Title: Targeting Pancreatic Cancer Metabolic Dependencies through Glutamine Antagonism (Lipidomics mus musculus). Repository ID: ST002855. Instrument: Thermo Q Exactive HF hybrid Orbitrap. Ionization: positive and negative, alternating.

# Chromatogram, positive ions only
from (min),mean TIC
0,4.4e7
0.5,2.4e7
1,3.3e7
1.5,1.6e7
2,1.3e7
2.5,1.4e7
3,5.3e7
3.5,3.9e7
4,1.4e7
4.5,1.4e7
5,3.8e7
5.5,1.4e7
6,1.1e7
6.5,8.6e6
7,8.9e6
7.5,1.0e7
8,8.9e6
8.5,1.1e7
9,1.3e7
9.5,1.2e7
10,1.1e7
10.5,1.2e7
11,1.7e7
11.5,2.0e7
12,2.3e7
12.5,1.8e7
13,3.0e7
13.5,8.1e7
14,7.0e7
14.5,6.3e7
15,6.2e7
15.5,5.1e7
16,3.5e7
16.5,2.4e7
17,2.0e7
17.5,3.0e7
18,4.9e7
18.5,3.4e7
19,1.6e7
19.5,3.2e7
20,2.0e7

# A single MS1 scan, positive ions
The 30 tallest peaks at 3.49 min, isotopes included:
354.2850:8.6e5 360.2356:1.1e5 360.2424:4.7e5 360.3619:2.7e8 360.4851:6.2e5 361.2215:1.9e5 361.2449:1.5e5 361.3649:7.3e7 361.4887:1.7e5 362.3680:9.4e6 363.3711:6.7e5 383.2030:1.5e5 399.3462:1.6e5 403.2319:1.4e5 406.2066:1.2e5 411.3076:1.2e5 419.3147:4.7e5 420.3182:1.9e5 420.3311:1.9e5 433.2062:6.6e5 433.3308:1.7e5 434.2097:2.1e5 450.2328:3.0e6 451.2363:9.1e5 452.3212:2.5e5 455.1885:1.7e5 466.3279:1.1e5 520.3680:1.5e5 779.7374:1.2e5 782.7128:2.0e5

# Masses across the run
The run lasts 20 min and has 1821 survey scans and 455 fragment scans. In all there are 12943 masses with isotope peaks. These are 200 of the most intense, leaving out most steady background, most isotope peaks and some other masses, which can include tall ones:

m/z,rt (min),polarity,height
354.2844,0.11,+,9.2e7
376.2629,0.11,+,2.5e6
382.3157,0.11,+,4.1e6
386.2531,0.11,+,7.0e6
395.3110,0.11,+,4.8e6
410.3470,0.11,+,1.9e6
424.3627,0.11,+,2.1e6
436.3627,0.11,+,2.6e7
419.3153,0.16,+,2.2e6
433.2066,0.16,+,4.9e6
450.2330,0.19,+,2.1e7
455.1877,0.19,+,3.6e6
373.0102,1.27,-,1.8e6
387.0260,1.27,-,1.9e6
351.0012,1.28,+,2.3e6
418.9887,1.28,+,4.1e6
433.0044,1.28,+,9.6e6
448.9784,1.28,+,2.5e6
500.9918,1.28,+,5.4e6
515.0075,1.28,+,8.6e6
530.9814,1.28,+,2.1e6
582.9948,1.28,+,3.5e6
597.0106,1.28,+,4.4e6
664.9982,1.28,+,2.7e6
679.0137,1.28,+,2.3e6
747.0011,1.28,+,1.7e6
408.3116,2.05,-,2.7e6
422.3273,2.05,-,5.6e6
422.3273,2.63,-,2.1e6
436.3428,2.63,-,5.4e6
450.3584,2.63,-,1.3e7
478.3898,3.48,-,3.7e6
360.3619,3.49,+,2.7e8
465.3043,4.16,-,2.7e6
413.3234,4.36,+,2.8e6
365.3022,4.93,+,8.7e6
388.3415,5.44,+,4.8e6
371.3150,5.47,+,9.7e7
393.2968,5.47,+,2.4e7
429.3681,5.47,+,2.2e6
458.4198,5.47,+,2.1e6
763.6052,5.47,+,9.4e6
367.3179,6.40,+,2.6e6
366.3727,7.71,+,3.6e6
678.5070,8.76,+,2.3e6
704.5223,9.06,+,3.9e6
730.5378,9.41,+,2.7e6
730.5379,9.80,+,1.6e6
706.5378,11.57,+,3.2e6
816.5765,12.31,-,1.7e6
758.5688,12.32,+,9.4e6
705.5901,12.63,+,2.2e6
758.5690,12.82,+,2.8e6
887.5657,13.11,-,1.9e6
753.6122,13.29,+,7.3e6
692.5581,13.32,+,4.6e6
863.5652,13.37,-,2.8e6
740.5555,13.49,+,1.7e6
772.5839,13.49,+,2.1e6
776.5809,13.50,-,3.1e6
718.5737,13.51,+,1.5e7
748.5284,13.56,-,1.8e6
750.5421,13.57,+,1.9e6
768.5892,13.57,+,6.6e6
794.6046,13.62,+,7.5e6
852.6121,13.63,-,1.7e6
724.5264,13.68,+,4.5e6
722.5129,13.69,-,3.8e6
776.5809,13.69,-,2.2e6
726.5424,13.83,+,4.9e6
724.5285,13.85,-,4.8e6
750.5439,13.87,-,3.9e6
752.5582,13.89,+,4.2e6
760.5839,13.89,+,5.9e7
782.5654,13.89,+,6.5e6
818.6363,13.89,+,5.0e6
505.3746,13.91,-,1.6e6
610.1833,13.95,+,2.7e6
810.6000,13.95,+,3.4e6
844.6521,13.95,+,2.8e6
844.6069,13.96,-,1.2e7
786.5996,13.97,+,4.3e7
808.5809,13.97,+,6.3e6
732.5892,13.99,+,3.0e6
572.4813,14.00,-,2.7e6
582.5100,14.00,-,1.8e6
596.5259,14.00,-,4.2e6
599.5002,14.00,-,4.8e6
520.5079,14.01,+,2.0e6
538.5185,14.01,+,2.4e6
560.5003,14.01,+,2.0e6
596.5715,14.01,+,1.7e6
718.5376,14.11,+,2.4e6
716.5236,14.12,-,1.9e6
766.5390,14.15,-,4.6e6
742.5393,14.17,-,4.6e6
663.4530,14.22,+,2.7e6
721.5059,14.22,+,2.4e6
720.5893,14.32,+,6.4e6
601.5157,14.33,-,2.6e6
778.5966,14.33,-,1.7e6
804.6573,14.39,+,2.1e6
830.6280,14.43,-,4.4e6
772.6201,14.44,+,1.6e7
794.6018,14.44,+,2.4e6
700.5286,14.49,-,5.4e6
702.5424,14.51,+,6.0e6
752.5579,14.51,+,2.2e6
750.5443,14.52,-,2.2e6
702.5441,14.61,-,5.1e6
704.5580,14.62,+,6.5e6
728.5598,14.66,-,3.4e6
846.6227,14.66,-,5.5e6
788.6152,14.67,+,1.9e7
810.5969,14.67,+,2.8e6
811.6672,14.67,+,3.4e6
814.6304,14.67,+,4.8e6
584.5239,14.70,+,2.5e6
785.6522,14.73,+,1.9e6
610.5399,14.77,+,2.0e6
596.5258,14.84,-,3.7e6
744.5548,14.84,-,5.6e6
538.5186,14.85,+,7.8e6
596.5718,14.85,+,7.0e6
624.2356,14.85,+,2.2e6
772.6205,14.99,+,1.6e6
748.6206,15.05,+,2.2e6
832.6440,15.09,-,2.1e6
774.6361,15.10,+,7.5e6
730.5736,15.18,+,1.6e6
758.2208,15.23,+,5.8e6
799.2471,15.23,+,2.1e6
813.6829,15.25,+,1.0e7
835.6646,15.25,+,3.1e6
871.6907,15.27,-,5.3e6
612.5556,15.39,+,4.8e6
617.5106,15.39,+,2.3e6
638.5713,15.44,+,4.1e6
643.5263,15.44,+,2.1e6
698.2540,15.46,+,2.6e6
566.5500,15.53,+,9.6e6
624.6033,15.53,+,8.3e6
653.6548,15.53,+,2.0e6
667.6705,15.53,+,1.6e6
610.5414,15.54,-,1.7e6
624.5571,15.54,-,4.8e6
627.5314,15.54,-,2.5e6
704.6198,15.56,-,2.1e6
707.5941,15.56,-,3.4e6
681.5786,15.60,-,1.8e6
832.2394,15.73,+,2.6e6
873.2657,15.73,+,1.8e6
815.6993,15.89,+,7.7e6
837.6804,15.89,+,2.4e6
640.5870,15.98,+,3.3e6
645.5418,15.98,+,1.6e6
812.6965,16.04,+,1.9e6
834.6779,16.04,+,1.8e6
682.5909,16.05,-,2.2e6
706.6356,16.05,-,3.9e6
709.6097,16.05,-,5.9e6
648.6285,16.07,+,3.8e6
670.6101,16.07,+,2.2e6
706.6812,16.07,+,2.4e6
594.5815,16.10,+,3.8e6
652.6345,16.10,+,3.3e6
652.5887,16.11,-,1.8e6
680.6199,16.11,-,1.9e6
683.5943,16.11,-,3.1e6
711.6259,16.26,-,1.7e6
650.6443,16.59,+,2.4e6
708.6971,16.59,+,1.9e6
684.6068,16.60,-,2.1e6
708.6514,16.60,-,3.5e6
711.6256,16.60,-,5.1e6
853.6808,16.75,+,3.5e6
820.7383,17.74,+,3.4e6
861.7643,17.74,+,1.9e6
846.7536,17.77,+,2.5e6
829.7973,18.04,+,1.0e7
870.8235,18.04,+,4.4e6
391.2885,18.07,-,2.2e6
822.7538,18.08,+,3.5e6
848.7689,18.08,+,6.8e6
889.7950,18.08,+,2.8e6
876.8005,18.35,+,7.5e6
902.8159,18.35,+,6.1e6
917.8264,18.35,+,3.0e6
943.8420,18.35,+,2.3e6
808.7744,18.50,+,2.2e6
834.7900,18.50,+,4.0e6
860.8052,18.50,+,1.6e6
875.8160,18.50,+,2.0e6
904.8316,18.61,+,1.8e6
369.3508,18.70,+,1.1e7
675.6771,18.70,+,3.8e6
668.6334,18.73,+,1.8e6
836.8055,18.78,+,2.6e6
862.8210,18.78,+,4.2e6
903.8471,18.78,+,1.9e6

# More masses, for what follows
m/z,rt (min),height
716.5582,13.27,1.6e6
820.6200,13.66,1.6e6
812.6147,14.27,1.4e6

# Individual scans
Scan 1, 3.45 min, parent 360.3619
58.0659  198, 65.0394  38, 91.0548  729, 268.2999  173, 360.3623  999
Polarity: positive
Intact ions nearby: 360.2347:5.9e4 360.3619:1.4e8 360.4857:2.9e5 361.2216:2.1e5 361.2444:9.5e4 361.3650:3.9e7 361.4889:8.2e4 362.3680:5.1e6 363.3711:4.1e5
Peaks explained: 91.0548 C7H7+, 65.0394 C5H5+, 58.0659 C3H8N+. Cetalkonium, CCCCCCCCCCCCCCCC[N+](C)(C)Cc1ccccc1 or a close isomer (C25H46N, [M]+). Likely class: Benzene and substituted derivatives.

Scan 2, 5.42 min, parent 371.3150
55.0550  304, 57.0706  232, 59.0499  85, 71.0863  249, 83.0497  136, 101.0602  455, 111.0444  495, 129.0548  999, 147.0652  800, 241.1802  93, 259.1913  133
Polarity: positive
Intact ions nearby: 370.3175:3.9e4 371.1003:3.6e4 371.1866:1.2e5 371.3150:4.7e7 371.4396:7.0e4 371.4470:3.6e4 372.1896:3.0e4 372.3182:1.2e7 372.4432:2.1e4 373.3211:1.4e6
Assigned product ions: 147.0652 C6H11O4+, 129.0548 C6H9O3+, 111.0444 C6H7O2+, 101.0602 C5H9O2+, 71.0863 C5H11+, 55.0550 C4H7+. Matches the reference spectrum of Di(2-ethylhexyl) adipate. Formula C22H42O4, ion [M+H]+, structure CCCCC(CC)COC(=O)CCCCC(=O)OCC(CC)CCCC. Belongs to Fatty Acyls.

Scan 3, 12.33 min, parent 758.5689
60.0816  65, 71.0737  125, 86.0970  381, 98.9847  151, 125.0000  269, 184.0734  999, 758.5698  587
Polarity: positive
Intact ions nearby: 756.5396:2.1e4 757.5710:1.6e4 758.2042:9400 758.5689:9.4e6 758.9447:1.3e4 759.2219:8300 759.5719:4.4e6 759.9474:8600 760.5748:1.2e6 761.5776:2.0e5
Fragment formulas: 184.0734 C5H15NO4P+, 86.0970 C5H12N+. phosphatidylcholine; PC 34:2; C42H80NO8P; [M+H]+.

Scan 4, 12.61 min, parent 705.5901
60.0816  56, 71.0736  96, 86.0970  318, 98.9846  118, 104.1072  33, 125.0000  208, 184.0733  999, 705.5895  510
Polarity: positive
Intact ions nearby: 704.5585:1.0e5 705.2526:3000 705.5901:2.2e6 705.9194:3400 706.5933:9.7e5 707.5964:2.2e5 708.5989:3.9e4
[M+H]+ of SM 34:0;O2, C39H81N2O6P (rule-based lipid annotation).

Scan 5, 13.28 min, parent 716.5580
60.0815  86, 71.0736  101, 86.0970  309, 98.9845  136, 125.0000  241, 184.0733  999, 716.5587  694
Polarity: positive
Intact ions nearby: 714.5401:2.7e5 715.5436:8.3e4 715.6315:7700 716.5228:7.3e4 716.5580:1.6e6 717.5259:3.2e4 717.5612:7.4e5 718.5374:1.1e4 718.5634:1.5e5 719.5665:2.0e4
Fragments: 184.0733 C5H15NO4P+, 125.0000 C2H6O4P+, 86.0970 C5H12N+. Lipid: PC O-32:2 (C40H78NO7P, [M+H]+).

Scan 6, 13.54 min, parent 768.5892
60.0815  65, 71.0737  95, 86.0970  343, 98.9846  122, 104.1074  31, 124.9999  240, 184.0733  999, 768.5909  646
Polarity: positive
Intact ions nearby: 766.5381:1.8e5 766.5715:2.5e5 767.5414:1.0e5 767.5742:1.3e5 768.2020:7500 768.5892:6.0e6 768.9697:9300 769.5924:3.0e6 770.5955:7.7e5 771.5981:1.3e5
Fragments: 184.0733 C5H15NO4P+, 124.9999 C2H6O4P+, 86.0970 C5H12N+. ether phosphatidylcholine; PC O-36:4; C44H82NO7P; [M+H]+. Only the total of carbons and double bonds is known.

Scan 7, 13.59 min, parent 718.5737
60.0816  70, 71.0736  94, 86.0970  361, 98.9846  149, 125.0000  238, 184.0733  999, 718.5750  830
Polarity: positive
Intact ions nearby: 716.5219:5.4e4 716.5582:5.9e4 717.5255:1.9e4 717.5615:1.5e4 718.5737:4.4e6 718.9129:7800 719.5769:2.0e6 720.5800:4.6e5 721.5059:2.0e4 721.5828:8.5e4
Peaks explained: 184.0733 C5H15NO4P+, 125.0000 C2H6O4P+, 98.9846 H4O4P+, 86.0970 C5H12N+, 60.0816 C3H10N+. ether phosphatidylcholine; PC O-32:1; C40H80NO7P; [M+H]+.

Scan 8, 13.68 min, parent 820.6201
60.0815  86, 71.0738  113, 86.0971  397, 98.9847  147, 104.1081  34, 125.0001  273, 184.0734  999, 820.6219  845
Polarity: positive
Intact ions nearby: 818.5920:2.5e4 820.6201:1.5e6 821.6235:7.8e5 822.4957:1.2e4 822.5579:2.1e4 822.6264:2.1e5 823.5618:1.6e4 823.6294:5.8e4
Assigned product ions: 184.0734 C5H15NO4P+, 125.0001 C2H6O4P+, 86.0971 C5H12N+. [M+H]+ of PC O-40:6, C48H86NO7P (rule-based lipid annotation).

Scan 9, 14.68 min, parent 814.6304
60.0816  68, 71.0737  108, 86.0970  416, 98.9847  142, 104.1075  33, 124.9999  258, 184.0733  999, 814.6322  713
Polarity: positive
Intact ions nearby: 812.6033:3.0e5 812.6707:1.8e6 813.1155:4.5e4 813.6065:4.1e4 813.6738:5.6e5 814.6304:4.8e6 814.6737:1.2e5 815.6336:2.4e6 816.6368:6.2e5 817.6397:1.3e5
Peaks explained: 184.0733 C5H15NO4P+, 86.0970 C5H12N+. Lipid: PC 38:2 (C46H88NO8P, [M+H]+).

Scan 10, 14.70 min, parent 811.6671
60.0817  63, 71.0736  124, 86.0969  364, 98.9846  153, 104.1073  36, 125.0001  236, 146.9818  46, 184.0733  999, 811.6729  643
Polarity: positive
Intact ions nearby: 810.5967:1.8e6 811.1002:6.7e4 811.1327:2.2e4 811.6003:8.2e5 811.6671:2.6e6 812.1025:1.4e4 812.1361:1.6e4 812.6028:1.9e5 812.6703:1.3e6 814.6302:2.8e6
Assigned product ions: 184.0733 C5H15NO4P+, 125.0001 C2H6O4P+, 98.9846 H4O4P+, 86.0969 C5H12N+, 60.0817 C3H10N+. Likely the lipid SM 42:3;O2 (C47H91N2O6P, [M+H]+).

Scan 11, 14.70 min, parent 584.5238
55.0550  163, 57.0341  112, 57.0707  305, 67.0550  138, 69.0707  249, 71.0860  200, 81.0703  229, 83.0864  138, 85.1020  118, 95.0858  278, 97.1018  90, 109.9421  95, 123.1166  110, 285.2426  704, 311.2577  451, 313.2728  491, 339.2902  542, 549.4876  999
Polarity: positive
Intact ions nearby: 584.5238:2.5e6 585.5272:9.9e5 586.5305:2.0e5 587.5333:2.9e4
Peaks explained: 339.2902 C21H39O3+, 95.0858 C7H11+, 81.0703 C6H9+, 71.0860 C5H11+, 69.0707 C5H9+, 57.0707 C4H9+. Fragments are those of a diacylglycerol. Mass fits DG 32:1, C35H66O5, as [M+NH4]+.

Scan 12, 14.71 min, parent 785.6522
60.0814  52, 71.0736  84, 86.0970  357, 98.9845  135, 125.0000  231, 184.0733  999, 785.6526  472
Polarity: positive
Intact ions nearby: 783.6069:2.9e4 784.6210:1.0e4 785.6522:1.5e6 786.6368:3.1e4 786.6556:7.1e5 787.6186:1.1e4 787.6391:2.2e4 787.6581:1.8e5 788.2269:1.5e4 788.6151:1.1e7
Fragments: 184.0733 C5H15NO4P+, 86.0970 C5H12N+. [M+H]+ of SM 40:2;O2, C45H89N2O6P (rule-based lipid annotation).

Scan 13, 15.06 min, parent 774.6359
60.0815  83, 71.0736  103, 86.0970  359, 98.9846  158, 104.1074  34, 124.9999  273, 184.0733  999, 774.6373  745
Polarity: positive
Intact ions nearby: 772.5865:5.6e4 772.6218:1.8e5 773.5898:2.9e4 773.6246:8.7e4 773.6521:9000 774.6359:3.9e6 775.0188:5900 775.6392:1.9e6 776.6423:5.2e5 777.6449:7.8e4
Assigned ions: 184.0733 C5H15NO4P+, 124.9999 C2H6O4P+, 86.0970 C5H12N+. [M+H]+ of PC O-36:1, C44H88NO7P (rule-based lipid annotation).

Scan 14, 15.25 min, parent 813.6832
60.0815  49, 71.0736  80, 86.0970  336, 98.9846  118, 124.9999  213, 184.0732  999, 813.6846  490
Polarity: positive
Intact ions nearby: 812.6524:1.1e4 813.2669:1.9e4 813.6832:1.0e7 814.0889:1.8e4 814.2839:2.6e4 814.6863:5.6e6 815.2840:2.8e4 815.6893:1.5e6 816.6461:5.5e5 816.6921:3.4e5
Peaks explained: 184.0732 C5H15NO4P+, 86.0970 C5H12N+. [M+H]+ of SM 42:2;O2, C47H93N2O6P (rule-based lipid annotation). Only the total of carbons and double bonds is known.

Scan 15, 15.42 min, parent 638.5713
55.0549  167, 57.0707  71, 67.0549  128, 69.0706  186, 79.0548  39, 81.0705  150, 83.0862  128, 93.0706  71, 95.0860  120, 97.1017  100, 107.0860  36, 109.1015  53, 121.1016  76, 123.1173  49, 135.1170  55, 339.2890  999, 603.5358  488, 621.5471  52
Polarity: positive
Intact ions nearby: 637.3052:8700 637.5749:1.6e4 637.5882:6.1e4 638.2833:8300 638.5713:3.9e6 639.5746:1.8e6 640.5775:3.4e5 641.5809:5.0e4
Peaks explained: 603.5358 C39H71O4+, 81.0705 C6H9+, 69.0706 C5H9+, 55.0549 C4H7+. [M+NH4]+ of DG 18:1_18:1, C39H72O5 (rule-based lipid annotation). Double-bond positions are not determined.

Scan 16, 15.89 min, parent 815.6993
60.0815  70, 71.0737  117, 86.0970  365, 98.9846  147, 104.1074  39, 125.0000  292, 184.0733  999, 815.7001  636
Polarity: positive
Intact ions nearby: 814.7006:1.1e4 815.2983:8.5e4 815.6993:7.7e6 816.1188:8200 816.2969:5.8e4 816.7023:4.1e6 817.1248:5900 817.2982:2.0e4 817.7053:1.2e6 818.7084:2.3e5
Peaks explained: 184.0733 C5H15NO4P+, 125.0000 C2H6O4P+, 86.0970 C5H12N+. SM 42:1;O2, C47H95N2O6P, [M+H]+; sphingomyelin by its class-specific fragments.

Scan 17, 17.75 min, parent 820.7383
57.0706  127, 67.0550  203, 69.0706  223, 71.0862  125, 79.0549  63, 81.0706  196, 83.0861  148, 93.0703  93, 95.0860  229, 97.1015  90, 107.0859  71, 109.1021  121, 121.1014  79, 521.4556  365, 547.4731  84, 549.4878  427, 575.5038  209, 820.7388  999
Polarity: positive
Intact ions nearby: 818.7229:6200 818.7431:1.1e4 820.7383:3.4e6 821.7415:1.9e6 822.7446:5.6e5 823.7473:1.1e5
Assigned product ions: 95.0860 C7H11+, 69.0706 C5H9+, 67.0550 C5H7+. [M+NH4]+ of TG 48:2, C51H94O6 (rule-based lipid annotation).

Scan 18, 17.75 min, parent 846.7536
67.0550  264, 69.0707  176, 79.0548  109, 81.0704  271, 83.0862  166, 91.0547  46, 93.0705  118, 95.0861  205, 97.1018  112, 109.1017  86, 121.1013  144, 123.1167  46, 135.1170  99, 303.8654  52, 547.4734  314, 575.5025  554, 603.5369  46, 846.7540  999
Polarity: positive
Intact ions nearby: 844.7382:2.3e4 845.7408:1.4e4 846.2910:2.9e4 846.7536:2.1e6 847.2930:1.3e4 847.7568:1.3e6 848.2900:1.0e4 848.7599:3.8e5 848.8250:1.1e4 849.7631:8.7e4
Assigned product ions: 547.4734 C35H63O4+, 81.0704 C6H9+. Lipid: TG 50:3 (C53H96O6, [M+NH4]+).

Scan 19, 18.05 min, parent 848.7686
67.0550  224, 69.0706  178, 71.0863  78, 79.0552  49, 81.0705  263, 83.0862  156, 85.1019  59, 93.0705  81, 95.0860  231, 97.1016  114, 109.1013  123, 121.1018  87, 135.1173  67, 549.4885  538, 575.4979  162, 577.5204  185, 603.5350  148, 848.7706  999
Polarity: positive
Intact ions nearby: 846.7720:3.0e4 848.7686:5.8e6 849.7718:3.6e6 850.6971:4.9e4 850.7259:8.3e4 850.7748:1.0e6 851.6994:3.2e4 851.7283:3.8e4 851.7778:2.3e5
Assigned ions: 95.0860 C7H11+, 81.0705 C6H9+. Level 3: TG 50:2 | C53H98O6 | [M+NH4]+.

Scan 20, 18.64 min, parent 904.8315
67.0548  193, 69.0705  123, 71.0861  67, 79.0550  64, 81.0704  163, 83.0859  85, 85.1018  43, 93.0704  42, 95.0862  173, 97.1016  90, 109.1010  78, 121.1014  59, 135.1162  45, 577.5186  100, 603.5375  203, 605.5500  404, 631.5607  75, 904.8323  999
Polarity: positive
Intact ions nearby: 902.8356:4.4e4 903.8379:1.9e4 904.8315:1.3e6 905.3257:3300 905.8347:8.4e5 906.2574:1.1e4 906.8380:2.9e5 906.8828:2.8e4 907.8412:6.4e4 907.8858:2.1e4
Assigned ions: 603.5375 C39H71O4+, 67.0548 C5H7+. Level 3: TG 54:2 | C57H106O6 | [M+NH4]+.

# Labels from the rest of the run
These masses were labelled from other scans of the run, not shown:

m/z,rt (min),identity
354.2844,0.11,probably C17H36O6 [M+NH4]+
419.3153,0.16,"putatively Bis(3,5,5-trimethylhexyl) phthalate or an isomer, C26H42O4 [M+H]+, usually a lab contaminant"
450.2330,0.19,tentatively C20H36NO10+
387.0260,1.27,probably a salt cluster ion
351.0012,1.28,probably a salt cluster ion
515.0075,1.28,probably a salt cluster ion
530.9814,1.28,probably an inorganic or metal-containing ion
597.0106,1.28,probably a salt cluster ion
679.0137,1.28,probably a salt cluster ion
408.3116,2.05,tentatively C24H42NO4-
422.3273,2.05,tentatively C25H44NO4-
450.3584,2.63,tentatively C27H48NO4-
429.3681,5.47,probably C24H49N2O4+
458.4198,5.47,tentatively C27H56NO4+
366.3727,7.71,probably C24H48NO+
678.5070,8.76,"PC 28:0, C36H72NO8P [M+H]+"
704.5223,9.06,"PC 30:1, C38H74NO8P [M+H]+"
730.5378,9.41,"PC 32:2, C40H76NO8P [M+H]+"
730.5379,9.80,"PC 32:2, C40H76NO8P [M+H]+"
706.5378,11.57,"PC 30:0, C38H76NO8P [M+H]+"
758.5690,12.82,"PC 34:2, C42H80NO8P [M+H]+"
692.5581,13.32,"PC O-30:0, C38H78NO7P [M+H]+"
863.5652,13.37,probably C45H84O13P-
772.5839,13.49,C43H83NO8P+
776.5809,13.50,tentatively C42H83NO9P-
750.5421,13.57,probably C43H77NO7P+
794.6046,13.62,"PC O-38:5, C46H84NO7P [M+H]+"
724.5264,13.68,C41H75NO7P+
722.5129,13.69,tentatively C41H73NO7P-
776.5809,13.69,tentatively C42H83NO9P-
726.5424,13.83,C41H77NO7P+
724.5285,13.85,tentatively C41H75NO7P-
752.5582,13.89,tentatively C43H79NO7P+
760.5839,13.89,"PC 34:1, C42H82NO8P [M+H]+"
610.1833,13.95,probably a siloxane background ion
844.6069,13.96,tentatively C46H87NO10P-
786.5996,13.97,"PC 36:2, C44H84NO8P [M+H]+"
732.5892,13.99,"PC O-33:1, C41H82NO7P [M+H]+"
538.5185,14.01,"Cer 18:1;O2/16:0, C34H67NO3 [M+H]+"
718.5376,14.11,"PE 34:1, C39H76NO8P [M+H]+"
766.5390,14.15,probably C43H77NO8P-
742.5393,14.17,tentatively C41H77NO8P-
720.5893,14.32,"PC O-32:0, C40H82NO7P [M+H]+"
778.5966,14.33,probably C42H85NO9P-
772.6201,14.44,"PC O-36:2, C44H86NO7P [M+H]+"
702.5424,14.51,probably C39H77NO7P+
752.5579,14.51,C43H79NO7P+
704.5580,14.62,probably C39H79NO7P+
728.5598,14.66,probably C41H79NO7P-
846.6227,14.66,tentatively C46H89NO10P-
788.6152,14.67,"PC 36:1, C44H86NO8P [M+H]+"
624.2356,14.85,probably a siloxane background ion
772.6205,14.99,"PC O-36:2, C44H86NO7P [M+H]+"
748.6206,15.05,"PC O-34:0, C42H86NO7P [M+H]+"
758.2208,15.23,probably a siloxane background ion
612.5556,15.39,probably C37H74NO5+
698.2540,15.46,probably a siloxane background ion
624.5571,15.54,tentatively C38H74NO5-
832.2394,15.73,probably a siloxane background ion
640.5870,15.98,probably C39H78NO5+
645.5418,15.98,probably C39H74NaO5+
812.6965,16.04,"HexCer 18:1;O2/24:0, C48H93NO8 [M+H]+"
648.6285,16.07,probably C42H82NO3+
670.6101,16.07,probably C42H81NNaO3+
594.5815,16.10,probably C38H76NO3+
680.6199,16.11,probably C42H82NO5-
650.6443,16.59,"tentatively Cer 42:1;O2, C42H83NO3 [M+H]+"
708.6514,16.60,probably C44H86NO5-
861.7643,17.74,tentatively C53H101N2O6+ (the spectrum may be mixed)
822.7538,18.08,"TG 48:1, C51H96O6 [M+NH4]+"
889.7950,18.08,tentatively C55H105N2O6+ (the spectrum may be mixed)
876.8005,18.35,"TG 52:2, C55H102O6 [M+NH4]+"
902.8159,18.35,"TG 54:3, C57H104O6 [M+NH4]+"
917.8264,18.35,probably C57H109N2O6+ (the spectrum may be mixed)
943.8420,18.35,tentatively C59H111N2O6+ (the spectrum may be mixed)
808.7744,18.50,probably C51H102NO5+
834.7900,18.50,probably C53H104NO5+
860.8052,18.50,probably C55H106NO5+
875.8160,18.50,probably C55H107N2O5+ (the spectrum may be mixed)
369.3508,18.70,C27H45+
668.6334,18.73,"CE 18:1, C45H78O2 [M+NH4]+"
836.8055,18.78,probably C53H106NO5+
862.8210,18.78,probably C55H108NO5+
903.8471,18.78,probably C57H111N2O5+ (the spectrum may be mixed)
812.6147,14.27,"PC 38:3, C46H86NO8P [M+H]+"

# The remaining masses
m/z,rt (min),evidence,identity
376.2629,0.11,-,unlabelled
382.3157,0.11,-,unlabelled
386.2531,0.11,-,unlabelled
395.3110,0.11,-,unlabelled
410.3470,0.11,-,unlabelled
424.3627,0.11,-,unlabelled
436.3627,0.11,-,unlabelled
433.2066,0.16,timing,probably [M+H]+ of the molecule that gives 450.2330 (tentatively C20H32O10)
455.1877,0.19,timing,probably [M+Na]+ of the molecule that gives 450.2330 (tentatively C20H32O10)
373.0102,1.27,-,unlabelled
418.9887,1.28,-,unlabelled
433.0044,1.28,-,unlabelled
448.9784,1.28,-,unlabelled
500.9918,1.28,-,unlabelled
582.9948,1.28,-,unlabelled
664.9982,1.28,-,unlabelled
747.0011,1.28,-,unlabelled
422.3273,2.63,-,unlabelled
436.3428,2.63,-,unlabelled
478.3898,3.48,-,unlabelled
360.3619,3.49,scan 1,"Cetalkonium or an isomer, C25H46N [M]+, usually a lab contaminant"
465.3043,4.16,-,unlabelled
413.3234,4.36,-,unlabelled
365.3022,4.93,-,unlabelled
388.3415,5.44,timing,"probably [M+NH4]+ of the molecule that gives 371.3150 (putatively Di(2-ethylhexyl) adipate), usually a lab contaminant"
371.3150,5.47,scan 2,"putatively Di(2-ethylhexyl) adipate, C22H42O4 [M+H]+, usually a lab contaminant"
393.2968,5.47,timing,"probably [M+Na]+ of the molecule that gives 371.3150 (putatively Di(2-ethylhexyl) adipate), usually a lab contaminant"
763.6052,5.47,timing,"probably [2M+Na]+ of the molecule that gives 371.3150 (putatively Di(2-ethylhexyl) adipate), usually a lab contaminant"
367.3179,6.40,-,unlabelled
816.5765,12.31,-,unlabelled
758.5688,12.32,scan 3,"PC 34:2, C42H80NO8P [M+H]+"
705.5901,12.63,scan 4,"SM 34:0;O2, C39H81N2O6P [M+H]+"
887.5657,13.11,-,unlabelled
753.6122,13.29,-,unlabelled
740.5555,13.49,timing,probably [M+Na]+ of the molecule that gives 718.5737 (PC O-32:1)
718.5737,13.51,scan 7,"PC O-32:1, C40H80NO7P [M+H]+"
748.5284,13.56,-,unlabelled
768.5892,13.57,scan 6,"PC O-36:4, C44H82NO7P [M+H]+"
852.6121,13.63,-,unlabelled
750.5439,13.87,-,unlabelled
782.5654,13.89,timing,probably [M+Na]+ of the molecule that gives 760.5839 (PC 34:1)
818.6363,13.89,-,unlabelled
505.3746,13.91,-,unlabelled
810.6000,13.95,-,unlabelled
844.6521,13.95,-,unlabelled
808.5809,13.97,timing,probably [M+Na]+ of the molecule that gives 786.5996 (PC 36:2)
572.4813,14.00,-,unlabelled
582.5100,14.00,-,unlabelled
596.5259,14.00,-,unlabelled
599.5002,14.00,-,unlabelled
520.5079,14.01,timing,probably [M+H-H2O]+ of the molecule that gives 538.5185 (Cer 18:1;O2/16:0)
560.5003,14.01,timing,probably [M+Na]+ of the molecule that gives 538.5185 (Cer 18:1;O2/16:0)
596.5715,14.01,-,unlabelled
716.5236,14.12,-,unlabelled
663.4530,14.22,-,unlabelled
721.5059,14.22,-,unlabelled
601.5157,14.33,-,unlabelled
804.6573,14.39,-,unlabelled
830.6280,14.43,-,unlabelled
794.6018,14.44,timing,probably [M+Na]+ of the molecule that gives 772.6201 (PC O-36:2)
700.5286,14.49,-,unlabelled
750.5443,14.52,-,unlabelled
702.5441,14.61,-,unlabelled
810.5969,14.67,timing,probably [M+Na]+ of the molecule that gives 788.6152 (PC 36:1)
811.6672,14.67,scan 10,"likely SM 42:3;O2, C47H91N2O6P [M+H]+"
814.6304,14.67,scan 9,"PC 38:2, C46H88NO8P [M+H]+"
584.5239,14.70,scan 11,"DG 32:1, C35H66O5 [M+NH4]+"
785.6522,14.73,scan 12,"SM 40:2;O2, C45H89N2O6P [M+H]+"
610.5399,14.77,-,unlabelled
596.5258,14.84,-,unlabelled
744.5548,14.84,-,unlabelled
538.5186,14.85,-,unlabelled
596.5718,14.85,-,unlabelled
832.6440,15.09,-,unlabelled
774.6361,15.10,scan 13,"PC O-36:1, C44H88NO7P [M+H]+"
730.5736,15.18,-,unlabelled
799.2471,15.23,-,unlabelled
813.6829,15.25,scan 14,"SM 42:2;O2, C47H93N2O6P [M+H]+"
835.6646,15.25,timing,probably [M+Na]+ of the molecule that gives 813.6829 (SM 42:2;O2)
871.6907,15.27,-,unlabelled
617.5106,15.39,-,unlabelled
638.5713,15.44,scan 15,"DG 18:1_18:1, C39H72O5 [M+NH4]+"
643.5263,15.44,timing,probably [M+Na]+ of the molecule that gives 638.5713 (DG 18:1_18:1)
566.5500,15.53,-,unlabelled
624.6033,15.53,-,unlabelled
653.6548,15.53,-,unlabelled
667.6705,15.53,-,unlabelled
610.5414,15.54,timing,probably [M+HCOO]- of the molecule that gives 624.5571 (tentatively C36H71NO3)
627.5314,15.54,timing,probably [M+NO3]- of the molecule that gives 624.5571 (tentatively C36H71NO3)
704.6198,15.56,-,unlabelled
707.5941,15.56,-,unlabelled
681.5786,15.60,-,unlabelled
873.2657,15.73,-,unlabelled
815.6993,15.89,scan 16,"SM 42:1;O2, C47H95N2O6P [M+H]+"
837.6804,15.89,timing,probably [M+Na]+ of the molecule that gives 815.6993 (SM 42:1;O2)
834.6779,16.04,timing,probably [M+Na]+ of the molecule that gives 812.6965 (HexCer 18:1;O2/24:0)
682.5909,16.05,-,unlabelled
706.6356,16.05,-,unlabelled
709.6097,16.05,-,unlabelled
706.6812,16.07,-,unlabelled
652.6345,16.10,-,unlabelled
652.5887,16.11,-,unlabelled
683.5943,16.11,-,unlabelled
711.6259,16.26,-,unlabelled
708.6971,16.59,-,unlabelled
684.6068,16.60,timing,probably [M+Cl]- of the molecule that gives 708.6514 (C42H83NO3)
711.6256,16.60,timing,probably [M+NO3]- of the molecule that gives 708.6514 (C42H83NO3)
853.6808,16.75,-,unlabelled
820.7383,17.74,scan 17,"TG 48:2, C51H94O6 [M+NH4]+"
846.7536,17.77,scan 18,"TG 50:3, C53H96O6 [M+NH4]+"
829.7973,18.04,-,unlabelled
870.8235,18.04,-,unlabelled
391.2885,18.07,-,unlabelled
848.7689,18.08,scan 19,"TG 50:2, C53H98O6 [M+NH4]+"
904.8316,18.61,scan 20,"TG 54:2, C57H106O6 [M+NH4]+"
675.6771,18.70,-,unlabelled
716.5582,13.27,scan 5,"PC O-32:2, C40H78NO7P [M+H]+"
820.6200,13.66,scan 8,"PC O-40:6, C48H86NO7P [M+H]+"

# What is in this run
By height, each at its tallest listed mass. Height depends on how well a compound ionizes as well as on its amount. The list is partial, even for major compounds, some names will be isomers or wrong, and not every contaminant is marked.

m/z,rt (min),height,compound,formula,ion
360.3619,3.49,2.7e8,"Cetalkonium or an isomer, usually a lab contaminant",C25H46N,[M]+
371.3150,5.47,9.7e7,"putatively Di(2-ethylhexyl) adipate, usually a lab contaminant",C22H42O4,[M+H]+
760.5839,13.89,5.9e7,PC 34:1,C42H82NO8P,[M+H]+
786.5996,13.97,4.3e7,PC 36:2,C44H84NO8P,[M+H]+
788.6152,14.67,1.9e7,PC 36:1,C44H86NO8P,[M+H]+
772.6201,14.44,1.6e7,PC O-36:2,C44H86NO7P,[M+H]+
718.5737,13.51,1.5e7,PC O-32:1,C40H80NO7P,[M+H]+
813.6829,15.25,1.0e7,SM 42:2;O2,C47H93N2O6P,[M+H]+
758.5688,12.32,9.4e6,PC 34:2,C42H80NO8P,[M+H]+
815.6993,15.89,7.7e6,SM 42:1;O2,C47H95N2O6P,[M+H]+
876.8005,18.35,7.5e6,TG 52:2,C55H102O6,[M+NH4]+
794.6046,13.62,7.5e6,PC O-38:5,C46H84NO7P,[M+H]+
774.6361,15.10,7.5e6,PC O-36:1,C44H88NO7P,[M+H]+
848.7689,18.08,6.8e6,TG 50:2,C53H98O6,[M+NH4]+
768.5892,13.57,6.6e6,PC O-36:4,C44H82NO7P,[M+H]+
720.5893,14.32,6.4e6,PC O-32:0,C40H82NO7P,[M+H]+
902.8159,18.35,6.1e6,TG 54:3,C57H104O6,[M+NH4]+
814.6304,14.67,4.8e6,PC 38:2,C46H88NO8P,[M+H]+
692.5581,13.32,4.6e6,PC O-30:0,C38H78NO7P,[M+H]+
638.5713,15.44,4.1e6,DG 18:1_18:1,C39H72O5,[M+NH4]+
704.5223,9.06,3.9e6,PC 30:1,C38H74NO8P,[M+H]+
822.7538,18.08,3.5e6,TG 48:1,C51H96O6,[M+NH4]+
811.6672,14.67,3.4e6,likely SM 42:3;O2,C47H91N2O6P,[M+H]+
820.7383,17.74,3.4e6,TG 48:2,C51H94O6,[M+NH4]+
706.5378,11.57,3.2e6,PC 30:0,C38H76NO8P,[M+H]+
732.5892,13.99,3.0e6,PC O-33:1,C41H82NO7P,[M+H]+
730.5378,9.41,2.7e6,PC 32:2,C40H76NO8P,[M+H]+
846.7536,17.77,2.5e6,TG 50:3,C53H96O6,[M+NH4]+
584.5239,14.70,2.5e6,DG 32:1,C35H66O5,[M+NH4]+
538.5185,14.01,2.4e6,Cer 18:1;O2/16:0,C34H67NO3,[M+H]+
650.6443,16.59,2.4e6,tentatively Cer 42:1;O2,C42H83NO3,[M+H]+
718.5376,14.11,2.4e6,PE 34:1,C39H76NO8P,[M+H]+
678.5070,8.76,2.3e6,PC 28:0,C36H72NO8P,[M+H]+
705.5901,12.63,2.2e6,SM 34:0;O2,C39H81N2O6P,[M+H]+
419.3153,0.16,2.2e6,"putatively Bis(3,5,5-trimethylhexyl) phthalate or an isomer, usually a lab contaminant",C26H42O4,[M+H]+
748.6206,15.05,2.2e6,PC O-34:0,C42H86NO7P,[M+H]+
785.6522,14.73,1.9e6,SM 40:2;O2,C45H89N2O6P,[M+H]+
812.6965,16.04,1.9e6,HexCer 18:1;O2/24:0,C48H93NO8,[M+H]+
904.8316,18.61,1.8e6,TG 54:2,C57H106O6,[M+NH4]+
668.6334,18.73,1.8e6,CE 18:1,C45H78O2,[M+NH4]+
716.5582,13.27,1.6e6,PC O-32:2,C40H78NO7P,[M+H]+
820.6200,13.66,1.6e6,PC O-40:6,C48H86NO7P,[M+H]+
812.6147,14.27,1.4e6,PC 38:3,C46H86NO8P,[M+H]+